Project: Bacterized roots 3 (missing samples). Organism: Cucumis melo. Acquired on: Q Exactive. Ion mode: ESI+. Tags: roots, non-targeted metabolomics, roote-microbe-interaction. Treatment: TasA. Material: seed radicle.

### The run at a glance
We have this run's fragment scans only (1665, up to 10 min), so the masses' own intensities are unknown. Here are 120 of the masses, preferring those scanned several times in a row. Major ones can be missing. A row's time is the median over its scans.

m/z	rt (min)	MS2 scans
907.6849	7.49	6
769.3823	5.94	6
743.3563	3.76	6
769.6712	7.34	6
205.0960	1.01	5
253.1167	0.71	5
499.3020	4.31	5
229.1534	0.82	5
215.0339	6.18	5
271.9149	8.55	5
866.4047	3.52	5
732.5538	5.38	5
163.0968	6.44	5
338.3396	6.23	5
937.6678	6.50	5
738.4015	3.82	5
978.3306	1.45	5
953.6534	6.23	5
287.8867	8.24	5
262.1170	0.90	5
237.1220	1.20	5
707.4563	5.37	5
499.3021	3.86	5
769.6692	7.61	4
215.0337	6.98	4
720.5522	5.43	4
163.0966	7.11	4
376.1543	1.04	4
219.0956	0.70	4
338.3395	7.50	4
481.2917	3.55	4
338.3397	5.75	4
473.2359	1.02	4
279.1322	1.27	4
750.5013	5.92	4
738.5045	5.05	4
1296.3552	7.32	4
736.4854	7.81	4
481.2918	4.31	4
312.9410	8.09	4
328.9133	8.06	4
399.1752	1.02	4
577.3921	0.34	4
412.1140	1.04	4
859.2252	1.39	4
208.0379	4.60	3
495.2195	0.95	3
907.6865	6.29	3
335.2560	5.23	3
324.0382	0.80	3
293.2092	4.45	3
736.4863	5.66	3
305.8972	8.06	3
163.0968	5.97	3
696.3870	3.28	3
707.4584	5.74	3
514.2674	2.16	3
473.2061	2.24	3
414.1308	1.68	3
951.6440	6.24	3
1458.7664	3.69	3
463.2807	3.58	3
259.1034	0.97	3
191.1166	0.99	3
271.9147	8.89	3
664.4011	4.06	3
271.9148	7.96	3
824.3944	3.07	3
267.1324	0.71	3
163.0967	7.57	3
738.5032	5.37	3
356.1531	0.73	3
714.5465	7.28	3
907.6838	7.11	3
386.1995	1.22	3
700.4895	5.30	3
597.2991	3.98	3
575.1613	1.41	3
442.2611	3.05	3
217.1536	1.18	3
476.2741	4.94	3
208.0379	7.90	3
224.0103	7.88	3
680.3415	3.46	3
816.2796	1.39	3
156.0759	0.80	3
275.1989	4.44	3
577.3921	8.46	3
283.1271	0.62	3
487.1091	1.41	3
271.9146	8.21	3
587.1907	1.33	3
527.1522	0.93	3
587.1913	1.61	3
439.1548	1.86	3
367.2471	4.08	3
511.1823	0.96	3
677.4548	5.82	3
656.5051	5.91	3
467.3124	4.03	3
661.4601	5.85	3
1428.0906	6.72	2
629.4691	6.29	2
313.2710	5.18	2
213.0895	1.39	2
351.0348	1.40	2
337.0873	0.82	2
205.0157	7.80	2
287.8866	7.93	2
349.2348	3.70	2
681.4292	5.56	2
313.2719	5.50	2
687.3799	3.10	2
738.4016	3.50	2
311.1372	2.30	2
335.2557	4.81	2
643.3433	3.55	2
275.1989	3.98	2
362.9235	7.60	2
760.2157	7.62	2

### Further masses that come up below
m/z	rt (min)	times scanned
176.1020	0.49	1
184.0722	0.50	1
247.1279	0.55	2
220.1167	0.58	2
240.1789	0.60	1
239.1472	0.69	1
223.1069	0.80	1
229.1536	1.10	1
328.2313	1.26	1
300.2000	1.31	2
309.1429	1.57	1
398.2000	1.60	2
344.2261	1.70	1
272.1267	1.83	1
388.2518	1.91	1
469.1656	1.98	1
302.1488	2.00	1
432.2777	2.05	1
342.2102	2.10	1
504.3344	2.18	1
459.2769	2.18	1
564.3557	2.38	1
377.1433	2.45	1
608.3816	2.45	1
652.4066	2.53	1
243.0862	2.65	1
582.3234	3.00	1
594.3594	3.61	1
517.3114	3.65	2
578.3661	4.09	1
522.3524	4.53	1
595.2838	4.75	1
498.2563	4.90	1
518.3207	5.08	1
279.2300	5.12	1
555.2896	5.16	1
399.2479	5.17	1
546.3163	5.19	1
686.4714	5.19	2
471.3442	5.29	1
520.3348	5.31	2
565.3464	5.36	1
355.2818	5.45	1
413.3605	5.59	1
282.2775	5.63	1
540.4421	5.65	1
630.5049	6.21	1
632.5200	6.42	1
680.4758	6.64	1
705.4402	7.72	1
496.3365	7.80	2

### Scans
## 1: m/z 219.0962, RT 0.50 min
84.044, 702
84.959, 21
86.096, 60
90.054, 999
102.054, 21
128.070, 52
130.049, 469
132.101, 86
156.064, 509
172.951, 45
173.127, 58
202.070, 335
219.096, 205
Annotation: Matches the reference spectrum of Gamma-Glutamylalanine. Formula C8H14N2O5, ion [M+H]+, structure CC(NC(=O)CCC(N)C(=O)O)C(=O)O. (Organic acids and derivatives > Carboxylic acids and derivatives).
Fragment ions:
m/z 219.096 C8H15N2O5+ (precursor)
m/z 202.070 C8H12NO5+ (NH3 lost)
m/z 156.064 C7H10NO3+ (CH5NO2 lost)
m/z 130.049 C5H8NO3+ (C3H7NO2 lost)
m/z 128.070 C6H10NO2+ (C2H5NO3 lost)
m/z 102.054 C4H8NO2+
m/z 90.054 C3H8NO2+
m/z 84.044 C4H6NO+

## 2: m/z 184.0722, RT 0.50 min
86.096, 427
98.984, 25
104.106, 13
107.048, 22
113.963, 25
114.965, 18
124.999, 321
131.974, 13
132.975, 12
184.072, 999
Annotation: [M]+ of C5H15NO4P: Phosphocholine, C[N+](C)(C)CCOP(=O)([O-])O. Confidence 0.94.
Chance of each structure for C5H14NO4P [M]+:
Phosphocholine, C[N+](C)(C)CCOP(=O)([O-])O, p=0.94
none of these, p=0.06
Fragment ions:
m/z 184.072 C5H15NO4P+ (precursor)
m/z 124.999 C2H6O4P+ (C3H9N lost)
m/z 98.984 H4O4P+ (C5H11N lost)
m/z 86.096 C5H12N+ (H3PO4 lost)

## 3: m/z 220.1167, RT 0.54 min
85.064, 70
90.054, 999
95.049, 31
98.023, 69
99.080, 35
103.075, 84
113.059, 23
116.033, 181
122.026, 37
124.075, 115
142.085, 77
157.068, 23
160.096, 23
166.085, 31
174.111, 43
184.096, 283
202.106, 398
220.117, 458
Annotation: pantothenic acid, C9H17NO5, [M+H]+, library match (level 2). SMILES CC(C)(CO)C(O)C(=O)NCCC(=O)O. Belongs to Organic oxygen compounds > Organooxygen compounds.
Fragment ions:
m/z 220.117 C9H18NO5+ (precursor)
m/z 202.106 C9H16NO4+ (H2O lost)
m/z 184.096 C9H14NO3+ (2 H2O lost)
m/z 174.111 C8H16NO3+ (CH2O2 lost)
m/z 166.085 C9H12NO2+ (3 H2O lost)
m/z 160.096 C7H14NO3+ (C2H4O2 lost)
m/z 142.085 C7H12NO2+ (C2H6O3 lost)
m/z 124.075 C7H10NO+
m/z 116.033 C4H6NO3+
m/z 113.059 C6H9O2+
m/z 103.075 C5H11O2+
m/z 98.023 C4H4NO2+
m/z 95.049 C6H7O+
m/z 90.054 C3H8NO2+
m/z 85.064 C5H9O+

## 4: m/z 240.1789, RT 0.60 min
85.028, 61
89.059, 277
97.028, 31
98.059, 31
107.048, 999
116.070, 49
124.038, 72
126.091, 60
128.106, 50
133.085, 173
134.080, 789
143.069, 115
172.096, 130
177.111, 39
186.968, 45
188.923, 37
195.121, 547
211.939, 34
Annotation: [M+NH4]+ of C10H22O5; best candidate, uncertain: 3,6,9,12-Tetraoxatetradecan-1-ol, CCOCCOCCOCCOCCO. Confidence 0.67. Likely class: Organooxygen compounds. A better scan would help confirm this.
Chance of each structure for C10H22O5 [M+NH4]+:
3,6,9,12-Tetraoxatetradecan-1-ol, CCOCCOCCOCCOCCO, p=0.67
none of these, p=0.33
Fragment ions:
m/z 195.121 C8H19O5+ (C2H7N lost)
m/z 107.048 C7H7O+
m/z 89.059 C4H9O2+
m/z 85.028 C4H5O2+

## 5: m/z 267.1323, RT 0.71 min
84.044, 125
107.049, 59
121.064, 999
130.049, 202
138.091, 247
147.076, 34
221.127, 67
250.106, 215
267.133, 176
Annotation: [M+H]+ of C13H18N2O4, probably gamma-glutamyltyramine, NC(CCC(=O)NCCc1ccc(O)cc1)C(=O)O. Confidence 0.72. Likely class: Carboxylic acids and derivatives.
Chance of each structure for C13H18N2O4 [M+H]+:
gamma-glutamyltyramine, NC(CCC(=O)NCCc1ccc(O)cc1)C(=O)O, p=0.72
NC(=O)CCC(NCCc1ccc(O)cc1)C(=O)O, p=0.03
none of these, p=0.25
Fragment ions:
m/z 267.133 C13H19N2O4+ (precursor)
m/z 250.106 C13H16NO4+ (NH3 lost)
m/z 221.127 C12H17N2O2+ (CH2O2 lost)
m/z 138.091 C8H12NO+
m/z 130.049 C5H8NO3+
m/z 121.064 C8H9O+
m/z 107.049 C7H7O+ hydroxybenzyl
m/z 84.044 C4H6NO+

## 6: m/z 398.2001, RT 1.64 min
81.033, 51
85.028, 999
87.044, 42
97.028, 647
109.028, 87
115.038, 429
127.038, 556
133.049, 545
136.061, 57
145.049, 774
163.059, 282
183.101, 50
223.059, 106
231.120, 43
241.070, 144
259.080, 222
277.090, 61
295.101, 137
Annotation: [M+NH4]+ of C16H28O10; a weak lead is C=C(C)CCOC1OC(COC2OCC(O)C(O)C2O)C(O)C(O)C1O or something close to it. Confidence 0.52. Likely class: Fatty Acyls.
Chance of each structure for C16H28O10 [M+NH4]+:
C=C(C)CCOC1OC(COC2OCC(O)C(O)C2O)C(O)C(O)C1O, p=0.08
C=C(C)CCOC1OC(COC2OC(CO)C(O)C2O)C(O)C(O)C1O, p=0.05
CCC=CCOC1OC(COC2OCC(O)C(O)C2O)C(O)C(O)C1O, p=0.05
none of these, p=0.82
Fragment ions:
m/z 295.101 C11H19O9+
m/z 231.120 C11H19O5+
m/z 183.101 C10H15O3+
m/z 163.059 C6H11O5+
m/z 145.049 C6H9O4+
m/z 133.049 C5H9O4+
m/z 127.038 C6H7O3+
m/z 115.038 C5H7O3+
m/z 109.028 C6H5O2+
m/z 97.028 C5H5O2+
m/z 87.044 C4H7O2+
m/z 85.028 C4H5O2+
m/z 81.033 C5H5O+

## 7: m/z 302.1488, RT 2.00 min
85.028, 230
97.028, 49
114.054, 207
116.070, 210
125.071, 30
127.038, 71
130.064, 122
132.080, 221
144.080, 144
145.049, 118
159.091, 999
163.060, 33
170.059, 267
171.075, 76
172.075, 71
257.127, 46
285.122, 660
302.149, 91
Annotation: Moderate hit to trp-pro, NC(Cc1c[nH]c2ccccc12)C(=O)N1CCCC1C(=O)O; C16H19N3O3 as [M+H]+. The formula is firmer than the structure. Belongs to Carboxylic acids and derivatives.
Fragment ions:
m/z 302.149 C16H20N3O3+ (precursor)
m/z 285.122 C16H17N2O3+ (NH3 lost)
m/z 257.127 C15H17N2O2+ (CH3NO lost)
m/z 170.059 C11H8NO+
m/z 159.091 C10H11N2+
m/z 144.080 C10H10N+
m/z 132.080 C9H10N+

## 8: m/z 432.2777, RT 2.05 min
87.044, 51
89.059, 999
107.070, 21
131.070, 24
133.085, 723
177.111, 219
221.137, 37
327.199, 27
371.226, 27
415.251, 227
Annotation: [M+NH4]+ of C18H38O10, probably Nonaethylene glycol, OCCOCCOCCOCCOCCOCCOCCOCCOCCO. Confidence 0.88. Likely class: Organooxygen compounds.
Chance of each structure for C18H38O10 [M+NH4]+:
Nonaethylene glycol, OCCOCCOCCOCCOCCOCCOCCOCCOCCO, p=0.88
none of these, p=0.12
Fragment ions:
m/z 415.251 C18H39O10+ (NH3 lost)
m/z 177.111 C8H17O4+
m/z 133.085 C6H13O3+
m/z 89.059 C4H9O2+
m/z 87.044 C4H7O2+

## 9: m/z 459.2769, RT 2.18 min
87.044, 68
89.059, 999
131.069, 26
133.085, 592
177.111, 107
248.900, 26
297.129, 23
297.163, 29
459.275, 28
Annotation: [M+H]+ of C20H42O11: decaethylene glycol, OCCOCCOCCOCCOCCOCCOCCOCCOCCOCCO. Confidence 0.91. Likely class: Organooxygen compounds.
Chance of each structure for C20H42O11 [M+H]+:
decaethylene glycol, OCCOCCOCCOCCOCCOCCOCCOCCOCCOCCO, p=0.91
none of these, p=0.09
Fragment ions:
m/z 459.275 C20H43O11+ (precursor)
m/z 177.111 C8H17O4+
m/z 133.085 C6H13O3+
m/z 89.059 C4H9O2+
m/z 87.044 C4H7O2+

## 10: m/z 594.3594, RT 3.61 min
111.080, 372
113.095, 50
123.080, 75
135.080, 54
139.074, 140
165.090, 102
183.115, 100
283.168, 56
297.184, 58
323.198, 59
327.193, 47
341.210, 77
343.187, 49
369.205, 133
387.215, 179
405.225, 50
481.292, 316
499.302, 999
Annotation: [M+NH4]+ of C32H48O9; a weak lead is CC(=O)OC(C)(C)C=CC(=O)C(C)(O)C1C(O)CC2(C)C3C(O)C=C4C(CC(O)C(O)C4(C)C)C3(C)C(=O)CC12C or something close to it. Confidence 0.50. Likely class: Steroids and steroid derivatives.
Chance of each structure for C32H48O9 [M+NH4]+:
CC(=O)OC(C)(C)C=CC(=O)C(C)(O)C1C(O)CC2(C)C3C(O)C=C4C(CC(O)C(O)C4(C)C)C3(C)C(=O)CC12C, p=0.34
CC(=O)OC1C(C(C)(O)C(=O)C=CC(C)(C)O)C2(C)CC(=O)C3(C)C4CC(O)C(O)C(C)(C)C4=CCC3C2(C)C1O, p=0.05
CC(=O)OC(C)(C)C=CC(=O)C(C)(O)C1C(O)CC2(C)C3CC=C(C(C)C)C(CC(=O)CO)C3(CO)C(=O)CC12C, p=0.04
CC(=O)OC1C(O)C(C(C)(O)C(=O)C=CC(C)(C)O)C2(C)CC(=O)C3(C)C4CC(O)C(O)C(C)(C)C4=CCC3C12C, p=0.04
none of these, p=0.53
Fragment ions:
m/z 499.302 C30H43O6+
m/z 481.292 C30H41O5+
m/z 405.225 C23H33O6+
m/z 387.215 C23H31O5+
m/z 341.210 C22H29O3+
m/z 327.193 C21H27O3+
m/z 323.198 C22H27O2+
m/z 297.184 C20H25O2+
m/z 283.168 C19H23O2+
m/z 183.115 C14H15+
m/z 165.090 C10H13O2+
m/z 139.074 C8H11O2+
m/z 135.080 C9H11O+
m/z 123.080 C8H11O+
m/z 113.095 C7H13O+
m/z 111.080 C7H11O+

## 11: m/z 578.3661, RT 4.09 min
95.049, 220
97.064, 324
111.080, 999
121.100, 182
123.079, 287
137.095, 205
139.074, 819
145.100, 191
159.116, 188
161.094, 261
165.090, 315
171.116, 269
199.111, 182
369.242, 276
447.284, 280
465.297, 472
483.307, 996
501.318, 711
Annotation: Formula C32H48O8, ion [M+NH4]+. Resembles Cucurbitacin q1 (CC(=O)OC(C)(C)C=CC(=O)C(C)(O)C1C(O)CC2(C)C3CC=C4C(CC(O)C(O)C4(C)C)C3(C)C(=O)CC12C) but not peak for peak; possibly an isomer. Class: Lipids and lipid-like molecules / Steroids and steroid derivatives.
Fragment ions:
m/z 501.318 C30H45O6+ (C2H7NO2 lost)
m/z 483.307 C30H43O5+
m/z 465.297 C30H41O4+
m/z 447.284 C30H39O3+
m/z 171.116 C13H15+
m/z 161.094 C11H13O+
m/z 159.116 C12H15+
m/z 145.100 C11H13+
m/z 139.074 C8H11O2+
m/z 137.095 C9H13O+
m/z 123.079 C8H11O+
m/z 121.100 C9H13+
m/z 111.080 C7H11O+
m/z 97.064 C6H9O+
m/z 95.049 C6H7O+

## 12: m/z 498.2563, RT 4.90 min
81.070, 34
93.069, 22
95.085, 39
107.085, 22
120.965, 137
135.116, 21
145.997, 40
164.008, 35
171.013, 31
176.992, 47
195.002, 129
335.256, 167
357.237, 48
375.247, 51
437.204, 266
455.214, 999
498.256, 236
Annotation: A weak lead: LPE 18:3, C23H42NO7P, [M+Na]+. Confidence 0.63.
Fragment ions:
m/z 498.256 C23H42NNaO7P+ (precursor)
m/z 455.214 C21H37NaO7P+ (C2H5N lost)
m/z 437.204 C21H35NaO6P+ (C2H7NO lost)
m/z 375.247 C21H36NaO4+
m/z 357.237 C21H34NaO3+
m/z 335.256 C21H35O3+
m/z 195.002 C3H9NaO6P+
m/z 176.992 C3H7NaO5P+
m/z 145.997 C2H6NNaO3P+

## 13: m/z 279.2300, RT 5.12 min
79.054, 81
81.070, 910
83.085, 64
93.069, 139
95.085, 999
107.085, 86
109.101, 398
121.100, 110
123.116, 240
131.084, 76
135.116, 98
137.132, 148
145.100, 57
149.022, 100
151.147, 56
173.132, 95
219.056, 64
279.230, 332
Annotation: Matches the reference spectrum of FA 18:3: C18H30O2, ion [M+H]+. Double-bond position and branching are not determined. Compound class: fatty acid.
Fragment ions:
m/z 279.230 C18H31O2+ (precursor)
m/z 151.147 C11H19+
m/z 145.100 C11H13+
m/z 137.132 C10H17+
m/z 135.116 C10H15+
m/z 131.084 C10H11+
m/z 123.116 C9H15+
m/z 121.100 C9H13+
m/z 109.101 C8H13+
m/z 107.085 C8H11+
m/z 95.085 C7H11+
m/z 93.069 C7H9+
m/z 83.085 C6H11+
m/z 81.070 C6H9+
m/z 79.054 C6H7+

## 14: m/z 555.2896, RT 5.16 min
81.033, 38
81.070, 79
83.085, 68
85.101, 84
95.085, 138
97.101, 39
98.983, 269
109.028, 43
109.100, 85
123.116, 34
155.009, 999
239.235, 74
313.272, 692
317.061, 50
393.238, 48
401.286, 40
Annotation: Likely the lipid LPI 16:0 (C25H49O12P, [M+H-H2O]+). Confidence 0.83.
Fragment ions:
m/z 393.238 C19H38O6P+
m/z 317.061 C9H18O10P+
m/z 313.272 C19H37O3+
m/z 239.235 C16H31O+
m/z 155.009 C3H8O5P+
m/z 109.100 C8H13+
m/z 109.028 C6H5O2+
m/z 98.983 H4O4P+
m/z 95.085 C7H11+
m/z 85.101 C6H13+
m/z 83.085 C6H11+
m/z 81.070 C6H9+

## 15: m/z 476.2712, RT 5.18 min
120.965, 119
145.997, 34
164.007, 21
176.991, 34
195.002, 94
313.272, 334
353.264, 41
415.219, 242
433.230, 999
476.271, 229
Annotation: This mass peaks at the same time as that of scan 12, and the two masses fit one molecule, C23H42NO7P, as [M+Na]+ there and [M+H]+ here. Without that clue: LPE 16:0, C21H44NO7P, [M+Na]+ (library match). Class: lysophosphatidylethanolamine.
Fragment ions:
m/z 476.271 C21H44NNaO7P+ (precursor)
m/z 433.230 C19H39NaO7P+ (C2H5N lost)
m/z 415.219 C19H37NaO6P+ (C2H7NO lost)
m/z 353.264 C19H38NaO4+
m/z 313.272 C19H37O3+
m/z 195.002 C3H9NaO6P+
m/z 176.991 C3H7NaO5P+
m/z 164.007 C2H8NNaO4P+
m/z 145.997 C2H6NNaO3P+

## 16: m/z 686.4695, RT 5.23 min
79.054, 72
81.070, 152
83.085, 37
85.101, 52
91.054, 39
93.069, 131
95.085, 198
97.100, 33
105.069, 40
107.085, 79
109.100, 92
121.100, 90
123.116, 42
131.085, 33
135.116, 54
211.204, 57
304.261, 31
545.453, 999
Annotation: Lipid: PE 32:3 (C37H68NO8P, [M+H]+).
Fragment ions:
m/z 545.453 C35H61O4+
m/z 211.204 C14H27O+
m/z 135.116 C10H15+
m/z 123.116 C9H15+
m/z 121.100 C9H13+
m/z 109.100 C8H13+
m/z 107.085 C8H11+
m/z 105.069 C8H9+
m/z 95.085 C7H11+
m/z 93.069 C7H9+
m/z 85.101 C6H13+
m/z 81.070 C6H9+
m/z 79.054 C6H7+

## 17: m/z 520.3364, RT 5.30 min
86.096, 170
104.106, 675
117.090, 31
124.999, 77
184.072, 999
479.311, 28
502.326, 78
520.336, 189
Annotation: [M+H]+ of LPC 18:2, C26H50NO7P (rule-based lipid annotation).
Fragment ions:
m/z 520.336 C26H51NO7P+ (precursor)
m/z 502.326 C26H49NO6P+ (H2O lost)
m/z 184.072 C5H15NO4P+
m/z 124.999 C2H6O4P+
m/z 104.106 C5H14NO+
m/z 86.096 C5H12N+

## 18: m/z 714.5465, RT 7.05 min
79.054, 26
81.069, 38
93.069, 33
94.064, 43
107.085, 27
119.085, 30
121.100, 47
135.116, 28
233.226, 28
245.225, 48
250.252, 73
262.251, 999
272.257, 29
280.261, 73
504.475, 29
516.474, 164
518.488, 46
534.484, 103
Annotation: A weak lead: HexCer 34:2;O3, C40H75NO9, [M+H]+. Confidence 0.63.
Fragment ions:
m/z 534.484 C34H64NO3+
m/z 518.488 C34H64NO2+
m/z 516.474 C34H62NO2+
m/z 280.261 C18H34NO+
m/z 262.251 C18H32N+
m/z 250.252 C17H32N+
m/z 245.225 C18H29+
m/z 121.100 C9H13+
m/z 94.064 C6H8N+

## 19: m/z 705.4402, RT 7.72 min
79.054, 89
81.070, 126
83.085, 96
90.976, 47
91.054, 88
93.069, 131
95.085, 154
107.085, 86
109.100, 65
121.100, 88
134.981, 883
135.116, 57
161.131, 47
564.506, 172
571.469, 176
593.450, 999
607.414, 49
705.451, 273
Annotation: Likely CCC=CCC=CCC=CCCCCCCCC(=O)OC(COC(=O)CCCCCCCC=CCCCCCC)COP(=O)(O)OC or a close isomer (C38H67O8P, [M+Na]+). Confidence 0.88. Likely class: Glycerophospholipids.
Chance of each structure for C38H67O8P [M+Na]+:
CCC=CCC=CCC=CCCCCCCCC(=O)OC(COC(=O)CCCCCCCC=CCCCCCC)COP(=O)(O)OC, p=0.10
CCC=CCC=CCC=CCCCCCCCCCC(=O)OC(COC(=O)CCCCCCCC=CCCCC)COP(=O)(O)OC, p=0.04
none of these, p=0.86
Fragment ions:
m/z 161.131 C12H17+
m/z 135.116 C10H15+
m/z 134.981 CH5NaO4P+
m/z 121.100 C9H13+
m/z 109.100 C8H13+
m/z 107.085 C8H11+
m/z 95.085 C7H11+
m/z 93.069 C7H9+
m/z 91.054 C7H7+
m/z 83.085 C6H11+
m/z 81.070 C6H9+
m/z 79.054 C6H7+

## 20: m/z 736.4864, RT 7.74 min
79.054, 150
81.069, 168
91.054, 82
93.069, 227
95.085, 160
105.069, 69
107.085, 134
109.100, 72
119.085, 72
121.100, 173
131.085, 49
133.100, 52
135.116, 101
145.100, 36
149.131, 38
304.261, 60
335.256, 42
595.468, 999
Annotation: Lipid: PE 36:6 (C41H70NO8P, [M+H]+). Sum composition; the individual chains are not resolved.
Fragment ions:
m/z 595.468 C39H63O4+
m/z 335.256 C21H35O3+
m/z 304.261 C20H34NO+
m/z 135.116 C10H15+
m/z 133.100 C10H13+
m/z 131.085 C10H11+
m/z 121.100 C9H13+
m/z 119.085 C9H11+
m/z 109.100 C8H13+
m/z 107.085 C8H11+
m/z 105.069 C8H9+
m/z 95.085 C7H11+
m/z 93.069 C7H9+
m/z 91.054 C7H7+
m/z 81.069 C6H9+
m/z 79.054 C6H7+

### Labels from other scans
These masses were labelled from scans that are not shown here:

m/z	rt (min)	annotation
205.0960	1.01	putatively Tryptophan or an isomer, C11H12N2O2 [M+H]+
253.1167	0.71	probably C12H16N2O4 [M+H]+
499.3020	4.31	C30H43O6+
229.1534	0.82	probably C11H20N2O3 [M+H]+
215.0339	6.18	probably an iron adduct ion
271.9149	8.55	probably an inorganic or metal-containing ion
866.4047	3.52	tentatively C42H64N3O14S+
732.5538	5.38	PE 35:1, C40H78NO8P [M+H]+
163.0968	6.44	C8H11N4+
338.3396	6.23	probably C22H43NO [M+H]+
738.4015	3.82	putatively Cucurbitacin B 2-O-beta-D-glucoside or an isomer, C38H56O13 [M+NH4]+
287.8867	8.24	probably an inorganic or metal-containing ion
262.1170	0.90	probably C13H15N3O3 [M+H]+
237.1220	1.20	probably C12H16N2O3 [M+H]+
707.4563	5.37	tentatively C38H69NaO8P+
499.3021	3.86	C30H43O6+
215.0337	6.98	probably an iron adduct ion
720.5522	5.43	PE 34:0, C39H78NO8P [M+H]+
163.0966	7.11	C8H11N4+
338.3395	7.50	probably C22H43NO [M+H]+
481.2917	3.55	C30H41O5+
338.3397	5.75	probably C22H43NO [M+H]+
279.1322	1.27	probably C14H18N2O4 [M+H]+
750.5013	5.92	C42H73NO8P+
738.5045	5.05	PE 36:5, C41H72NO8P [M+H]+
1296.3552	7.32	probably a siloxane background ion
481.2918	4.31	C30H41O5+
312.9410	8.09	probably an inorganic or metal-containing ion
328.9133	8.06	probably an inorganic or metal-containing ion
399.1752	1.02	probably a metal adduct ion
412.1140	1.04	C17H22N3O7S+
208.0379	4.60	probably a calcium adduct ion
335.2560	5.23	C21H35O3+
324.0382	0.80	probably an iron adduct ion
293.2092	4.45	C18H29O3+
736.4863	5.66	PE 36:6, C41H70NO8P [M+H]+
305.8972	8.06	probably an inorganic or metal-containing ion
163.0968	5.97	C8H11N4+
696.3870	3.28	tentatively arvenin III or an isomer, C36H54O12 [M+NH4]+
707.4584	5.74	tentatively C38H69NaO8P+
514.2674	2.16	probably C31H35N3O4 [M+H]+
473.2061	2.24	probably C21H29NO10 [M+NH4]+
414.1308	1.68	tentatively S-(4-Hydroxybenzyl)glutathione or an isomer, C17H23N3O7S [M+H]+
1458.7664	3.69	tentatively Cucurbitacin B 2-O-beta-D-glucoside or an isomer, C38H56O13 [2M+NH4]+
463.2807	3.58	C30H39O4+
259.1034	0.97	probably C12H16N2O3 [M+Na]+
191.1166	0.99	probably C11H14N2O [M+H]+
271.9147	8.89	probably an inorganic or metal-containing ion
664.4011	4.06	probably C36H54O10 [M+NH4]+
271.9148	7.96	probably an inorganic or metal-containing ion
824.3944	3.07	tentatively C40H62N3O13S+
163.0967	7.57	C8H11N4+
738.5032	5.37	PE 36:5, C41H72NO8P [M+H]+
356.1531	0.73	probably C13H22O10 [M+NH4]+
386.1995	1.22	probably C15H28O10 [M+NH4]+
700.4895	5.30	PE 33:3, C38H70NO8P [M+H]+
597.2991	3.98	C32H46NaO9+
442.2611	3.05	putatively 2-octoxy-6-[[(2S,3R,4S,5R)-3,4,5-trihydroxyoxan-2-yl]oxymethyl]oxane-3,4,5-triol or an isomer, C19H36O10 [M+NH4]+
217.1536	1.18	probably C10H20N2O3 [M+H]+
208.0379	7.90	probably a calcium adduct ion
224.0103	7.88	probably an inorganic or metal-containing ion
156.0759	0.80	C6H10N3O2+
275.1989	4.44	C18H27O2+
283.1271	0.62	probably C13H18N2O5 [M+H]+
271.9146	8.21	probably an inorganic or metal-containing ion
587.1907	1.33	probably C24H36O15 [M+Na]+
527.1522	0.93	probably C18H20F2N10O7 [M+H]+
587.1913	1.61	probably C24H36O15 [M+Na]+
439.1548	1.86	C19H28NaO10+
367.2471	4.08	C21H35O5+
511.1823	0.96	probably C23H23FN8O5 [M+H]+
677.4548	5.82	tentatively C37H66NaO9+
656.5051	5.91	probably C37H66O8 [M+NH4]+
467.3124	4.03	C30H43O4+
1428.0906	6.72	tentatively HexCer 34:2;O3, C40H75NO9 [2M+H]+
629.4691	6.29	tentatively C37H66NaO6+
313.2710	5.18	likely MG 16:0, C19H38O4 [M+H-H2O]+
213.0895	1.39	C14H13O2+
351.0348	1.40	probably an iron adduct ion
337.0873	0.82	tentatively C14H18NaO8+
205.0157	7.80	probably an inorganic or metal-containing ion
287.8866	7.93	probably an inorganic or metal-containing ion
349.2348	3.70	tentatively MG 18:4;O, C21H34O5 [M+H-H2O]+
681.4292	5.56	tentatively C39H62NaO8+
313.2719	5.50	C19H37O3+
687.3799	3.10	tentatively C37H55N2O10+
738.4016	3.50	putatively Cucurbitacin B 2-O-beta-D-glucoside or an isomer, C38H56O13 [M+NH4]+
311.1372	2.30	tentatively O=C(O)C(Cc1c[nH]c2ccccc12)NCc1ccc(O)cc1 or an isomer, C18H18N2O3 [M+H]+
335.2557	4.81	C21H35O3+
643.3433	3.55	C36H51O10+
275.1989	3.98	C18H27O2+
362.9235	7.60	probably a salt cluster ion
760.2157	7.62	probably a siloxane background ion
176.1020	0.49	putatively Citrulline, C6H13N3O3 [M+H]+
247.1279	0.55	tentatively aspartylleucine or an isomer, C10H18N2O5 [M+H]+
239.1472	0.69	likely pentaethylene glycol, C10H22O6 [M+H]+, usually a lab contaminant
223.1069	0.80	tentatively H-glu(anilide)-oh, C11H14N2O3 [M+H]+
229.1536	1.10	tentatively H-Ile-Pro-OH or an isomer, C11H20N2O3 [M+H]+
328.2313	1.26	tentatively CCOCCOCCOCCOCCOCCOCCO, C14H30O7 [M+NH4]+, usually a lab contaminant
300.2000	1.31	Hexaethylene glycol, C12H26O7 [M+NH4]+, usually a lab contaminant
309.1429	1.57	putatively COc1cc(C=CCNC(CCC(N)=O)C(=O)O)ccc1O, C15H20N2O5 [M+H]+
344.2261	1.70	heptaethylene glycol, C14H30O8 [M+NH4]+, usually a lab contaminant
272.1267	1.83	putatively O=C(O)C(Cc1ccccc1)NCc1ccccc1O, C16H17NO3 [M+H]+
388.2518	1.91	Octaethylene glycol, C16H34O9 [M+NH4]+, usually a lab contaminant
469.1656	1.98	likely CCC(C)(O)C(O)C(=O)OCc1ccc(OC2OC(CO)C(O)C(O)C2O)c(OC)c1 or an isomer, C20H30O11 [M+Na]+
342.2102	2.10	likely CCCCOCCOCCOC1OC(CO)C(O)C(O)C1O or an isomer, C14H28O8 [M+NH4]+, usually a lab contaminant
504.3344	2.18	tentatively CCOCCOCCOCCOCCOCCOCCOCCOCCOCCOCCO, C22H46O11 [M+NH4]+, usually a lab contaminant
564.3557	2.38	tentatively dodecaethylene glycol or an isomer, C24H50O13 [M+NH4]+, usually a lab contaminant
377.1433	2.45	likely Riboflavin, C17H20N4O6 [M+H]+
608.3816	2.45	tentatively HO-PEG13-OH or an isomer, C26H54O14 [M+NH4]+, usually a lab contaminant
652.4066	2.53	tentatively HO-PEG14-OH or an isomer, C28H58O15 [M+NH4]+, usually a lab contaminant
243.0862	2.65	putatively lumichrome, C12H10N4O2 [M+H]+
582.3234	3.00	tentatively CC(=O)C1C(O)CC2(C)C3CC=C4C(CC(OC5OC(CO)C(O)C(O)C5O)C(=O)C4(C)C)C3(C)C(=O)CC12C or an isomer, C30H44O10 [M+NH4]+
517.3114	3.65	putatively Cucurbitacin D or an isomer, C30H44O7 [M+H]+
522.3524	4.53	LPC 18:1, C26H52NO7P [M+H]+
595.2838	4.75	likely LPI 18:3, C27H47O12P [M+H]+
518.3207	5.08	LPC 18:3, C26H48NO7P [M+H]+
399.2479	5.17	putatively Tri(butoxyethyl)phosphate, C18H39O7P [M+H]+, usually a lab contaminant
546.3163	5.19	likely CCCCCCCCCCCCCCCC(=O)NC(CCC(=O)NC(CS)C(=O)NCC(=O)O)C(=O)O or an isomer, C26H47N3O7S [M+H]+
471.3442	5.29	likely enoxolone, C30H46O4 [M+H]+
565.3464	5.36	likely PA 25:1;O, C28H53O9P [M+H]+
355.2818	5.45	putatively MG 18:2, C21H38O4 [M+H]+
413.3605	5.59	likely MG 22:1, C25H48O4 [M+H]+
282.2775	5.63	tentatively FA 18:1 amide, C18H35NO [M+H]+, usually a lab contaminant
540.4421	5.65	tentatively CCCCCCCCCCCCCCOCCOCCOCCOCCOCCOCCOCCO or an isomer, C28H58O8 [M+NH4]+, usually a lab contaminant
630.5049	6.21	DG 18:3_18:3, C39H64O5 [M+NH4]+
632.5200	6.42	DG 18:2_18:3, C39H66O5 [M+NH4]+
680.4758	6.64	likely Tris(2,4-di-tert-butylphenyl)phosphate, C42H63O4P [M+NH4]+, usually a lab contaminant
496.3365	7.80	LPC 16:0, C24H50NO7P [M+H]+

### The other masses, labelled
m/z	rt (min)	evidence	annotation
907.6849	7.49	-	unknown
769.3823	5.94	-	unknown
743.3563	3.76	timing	probably [M+Na]+ of the molecule that gives 738.4015 (putatively Cucurbitacin B 2-O-beta-D-glucoside or an isomer)
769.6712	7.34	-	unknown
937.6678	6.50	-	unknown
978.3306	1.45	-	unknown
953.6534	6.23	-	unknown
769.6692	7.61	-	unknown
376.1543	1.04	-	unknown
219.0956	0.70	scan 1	putatively Gamma-Glutamylalanine, C8H14N2O5 [M+H]+
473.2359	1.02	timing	probably [2M+H]+ of the molecule that gives 259.1034 (C12H16N2O3)
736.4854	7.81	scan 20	PE 36:6, C41H70NO8P [M+H]+
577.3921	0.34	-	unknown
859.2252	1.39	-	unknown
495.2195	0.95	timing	probably [2M+Na]+ of the molecule that gives 259.1034 (C12H16N2O3)
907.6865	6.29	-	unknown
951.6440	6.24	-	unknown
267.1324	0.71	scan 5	likely gamma-glutamyltyramine, C13H18N2O4 [M+H]+
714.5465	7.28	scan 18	tentatively HexCer 34:2;O3, C40H75NO9 [M+H]+
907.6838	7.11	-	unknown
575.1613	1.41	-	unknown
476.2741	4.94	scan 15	putatively LPE 16:0, C21H44NO7P [M+Na]+
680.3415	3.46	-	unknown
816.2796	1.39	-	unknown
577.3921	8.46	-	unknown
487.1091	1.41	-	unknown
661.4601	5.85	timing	probably [M+Na]+ of the molecule that gives 656.5051 (C37H66O8)
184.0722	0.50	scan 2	Phosphocholine, C5H15NO4P [M]+
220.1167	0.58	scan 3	putatively pantothenic acid, C9H17NO5 [M+H]+
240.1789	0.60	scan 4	tentatively 3,6,9,12-Tetraoxatetradecan-1-ol, C10H22O5 [M+NH4]+, usually a lab contaminant
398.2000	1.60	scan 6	tentatively C=C(C)CCOC1OC(COC2OCC(O)C(O)C2O)C(O)C(O)C1O or an isomer, C16H28O10 [M+NH4]+
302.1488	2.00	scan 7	tentatively trp-pro or an isomer, C16H19N3O3 [M+H]+
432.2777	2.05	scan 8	likely Nonaethylene glycol, C18H38O10 [M+NH4]+, usually a lab contaminant
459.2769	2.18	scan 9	decaethylene glycol, C20H42O11 [M+H]+, usually a lab contaminant
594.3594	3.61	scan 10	tentatively CC(=O)OC(C)(C)C=CC(=O)C(C)(O)C1C(O)CC2(C)C3C(O)C=C4C(CC(O)C(O)C4(C)C)C3(C)C(=O)CC12C or an isomer, C32H48O9 [M+NH4]+
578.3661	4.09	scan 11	tentatively Cucurbitacin q1 or an isomer, C32H48O8 [M+NH4]+
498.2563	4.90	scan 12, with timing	tentatively LPE 18:3, C23H42NO7P [M+Na]+, though it may just be [M+2Na-H]+ of the molecule that gives 476.2741 (putatively LPE 16:0)
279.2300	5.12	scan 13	putatively FA 18:3, C18H30O2 [M+H]+
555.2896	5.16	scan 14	likely LPI 16:0, C25H49O12P [M+H-H2O]+
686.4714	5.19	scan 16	PE 32:3, C37H68NO8P [M+H]+
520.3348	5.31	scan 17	LPC 18:2, C26H50NO7P [M+H]+
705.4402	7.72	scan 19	likely CCC=CCC=CCC=CCCCCCCCC(=O)OC(COC(=O)CCCCCCCC=CCCCCCC)COP(=O)(O)OC or an isomer, C38H67O8P [M+Na]+

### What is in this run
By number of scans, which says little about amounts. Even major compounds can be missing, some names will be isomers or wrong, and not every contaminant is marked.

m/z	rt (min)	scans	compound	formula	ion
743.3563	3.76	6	putatively Cucurbitacin B 2-O-beta-D-glucoside or an isomer	C38H56O13	probably [M+Na]+
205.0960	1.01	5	putatively Tryptophan or an isomer	C11H12N2O2	[M+H]+
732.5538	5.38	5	PE 35:1	C40H78NO8P	[M+H]+
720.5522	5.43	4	PE 34:0	C39H78NO8P	[M+H]+
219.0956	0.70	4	putatively Gamma-Glutamylalanine	C8H14N2O5	[M+H]+
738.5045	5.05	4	PE 36:5	C41H72NO8P	[M+H]+
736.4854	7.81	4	PE 36:6	C41H70NO8P	[M+H]+
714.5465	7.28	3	tentatively HexCer 34:2;O3	C40H75NO9	[M+H]+
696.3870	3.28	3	tentatively arvenin III or an isomer	C36H54O12	[M+NH4]+
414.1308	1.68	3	tentatively S-(4-Hydroxybenzyl)glutathione or an isomer	C17H23N3O7S	[M+H]+
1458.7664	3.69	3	tentatively Cucurbitacin B 2-O-beta-D-glucoside or an isomer	C38H56O13	[2M+NH4]+
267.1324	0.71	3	likely gamma-glutamyltyramine	C13H18N2O4	[M+H]+
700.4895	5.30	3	PE 33:3	C38H70NO8P	[M+H]+
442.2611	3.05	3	putatively 2-octoxy-6-[[(2S,3R,4S,5R)-3,4,5-trihydroxyoxan-2-yl]oxymethyl]oxane-3,4,5-triol or an isomer	C19H36O10	[M+NH4]+
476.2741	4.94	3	putatively LPE 16:0	C21H44NO7P	[M+Na]+
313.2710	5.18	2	likely MG 16:0	C19H38O4	[M+H-H2O]+
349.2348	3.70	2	tentatively MG 18:4;O	C21H34O5	[M+H-H2O]+
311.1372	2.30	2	tentatively O=C(O)C(Cc1c[nH]c2ccccc12)NCc1ccc(O)cc1 or an isomer	C18H18N2O3	[M+H]+
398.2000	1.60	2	tentatively C=C(C)CCOC1OC(COC2OCC(O)C(O)C2O)C(O)C(O)C1O or an isomer	C16H28O10	[M+NH4]+
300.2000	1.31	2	Hexaethylene glycol, usually a lab contaminant	C12H26O7	[M+NH4]+
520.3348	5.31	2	LPC 18:2	C26H50NO7P	[M+H]+
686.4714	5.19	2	PE 32:3	C37H68NO8P	[M+H]+
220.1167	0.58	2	putatively pantothenic acid	C9H17NO5	[M+H]+
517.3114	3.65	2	putatively Cucurbitacin D or an isomer	C30H44O7	[M+H]+
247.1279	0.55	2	tentatively aspartylleucine or an isomer	C10H18N2O5	[M+H]+
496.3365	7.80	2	LPC 16:0	C24H50NO7P	[M+H]+
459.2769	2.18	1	decaethylene glycol, usually a lab contaminant	C20H42O11	[M+H]+
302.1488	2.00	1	tentatively trp-pro or an isomer	C16H19N3O3	[M+H]+
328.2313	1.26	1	tentatively CCOCCOCCOCCOCCOCCOCCO, usually a lab contaminant	C14H30O7	[M+NH4]+
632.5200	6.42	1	DG 18:2_18:3	C39H66O5	[M+NH4]+
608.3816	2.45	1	tentatively HO-PEG13-OH or an isomer, usually a lab contaminant	C26H54O14	[M+NH4]+
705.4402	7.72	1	likely CCC=CCC=CCC=CCCCCCCCC(=O)OC(COC(=O)CCCCCCCC=CCCCCCC)COP(=O)(O)OC or an isomer	C38H67O8P	[M+Na]+
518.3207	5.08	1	LPC 18:3	C26H48NO7P	[M+H]+
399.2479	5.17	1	putatively Tri(butoxyethyl)phosphate, usually a lab contaminant	C18H39O7P	[M+H]+
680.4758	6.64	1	likely Tris(2,4-di-tert-butylphenyl)phosphate, usually a lab contaminant	C42H63O4P	[M+NH4]+
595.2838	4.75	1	likely LPI 18:3	C27H47O12P	[M+H]+
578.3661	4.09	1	tentatively Cucurbitacin q1 or an isomer	C32H48O8	[M+NH4]+
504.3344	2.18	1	tentatively CCOCCOCCOCCOCCOCCOCCOCCOCCOCCOCCO, usually a lab contaminant	C22H46O11	[M+NH4]+
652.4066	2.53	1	tentatively HO-PEG14-OH or an isomer, usually a lab contaminant	C28H58O15	[M+NH4]+
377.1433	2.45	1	likely Riboflavin	C17H20N4O6	[M+H]+
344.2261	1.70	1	heptaethylene glycol, usually a lab contaminant	C14H30O8	[M+NH4]+
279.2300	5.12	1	putatively FA 18:3	C18H30O2	[M+H]+
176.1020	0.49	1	putatively Citrulline	C6H13N3O3	[M+H]+
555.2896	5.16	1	likely LPI 16:0	C25H49O12P	[M+H-H2O]+
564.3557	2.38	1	tentatively dodecaethylene glycol or an isomer, usually a lab contaminant	C24H50O13	[M+NH4]+
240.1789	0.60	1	tentatively 3,6,9,12-Tetraoxatetradecan-1-ol, usually a lab contaminant	C10H22O5	[M+NH4]+
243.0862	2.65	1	putatively lumichrome	C12H10N4O2	[M+H]+
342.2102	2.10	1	likely CCCCOCCOCCOC1OC(CO)C(O)C(O)C1O or an isomer, usually a lab contaminant	C14H28O8	[M+NH4]+
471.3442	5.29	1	likely enoxolone	C30H46O4	[M+H]+
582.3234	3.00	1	tentatively CC(=O)C1C(O)CC2(C)C3CC=C4C(CC(OC5OC(CO)C(O)C(O)C5O)C(=O)C4(C)C)C3(C)C(=O)CC12C or an isomer	C30H44O10	[M+NH4]+
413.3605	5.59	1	likely MG 22:1	C25H48O4	[M+H]+
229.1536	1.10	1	tentatively H-Ile-Pro-OH or an isomer	C11H20N2O3	[M+H]+
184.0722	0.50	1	Phosphocholine	C5H15NO4P	[M]+
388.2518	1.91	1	Octaethylene glycol, usually a lab contaminant	C16H34O9	[M+NH4]+
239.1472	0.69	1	likely pentaethylene glycol, usually a lab contaminant	C10H22O6	[M+H]+
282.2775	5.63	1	tentatively FA 18:1 amide, usually a lab contaminant	C18H35NO	[M+H]+
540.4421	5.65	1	tentatively CCCCCCCCCCCCCCOCCOCCOCCOCCOCCOCCOCCO or an isomer, usually a lab contaminant	C28H58O8	[M+NH4]+
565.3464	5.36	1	likely PA 25:1;O	C28H53O9P	[M+H]+
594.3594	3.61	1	tentatively CC(=O)OC(C)(C)C=CC(=O)C(C)(O)C1C(O)CC2(C)C3C(O)C=C4C(CC(O)C(O)C4(C)C)C3(C)C(=O)CC12C or an isomer	C32H48O9	[M+NH4]+
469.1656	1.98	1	likely CCC(C)(O)C(O)C(=O)OCc1ccc(OC2OC(CO)C(O)C(O)C2O)c(OC)c1 or an isomer	C20H30O11	[M+Na]+
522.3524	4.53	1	LPC 18:1	C26H52NO7P	[M+H]+
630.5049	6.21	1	DG 18:3_18:3	C39H64O5	[M+NH4]+
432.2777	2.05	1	likely Nonaethylene glycol, usually a lab contaminant	C18H38O10	[M+NH4]+
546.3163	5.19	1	likely CCCCCCCCCCCCCCCC(=O)NC(CCC(=O)NC(CS)C(=O)NCC(=O)O)C(=O)O or an isomer	C26H47N3O7S	[M+H]+
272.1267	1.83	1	putatively O=C(O)C(Cc1ccccc1)NCc1ccccc1O	C16H17NO3	[M+H]+
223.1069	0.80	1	tentatively H-glu(anilide)-oh	C11H14N2O3	[M+H]+
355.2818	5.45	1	putatively MG 18:2	C21H38O4	[M+H]+
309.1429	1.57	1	putatively COc1cc(C=CCNC(CCC(N)=O)C(=O)O)ccc1O	C15H20N2O5	[M+H]+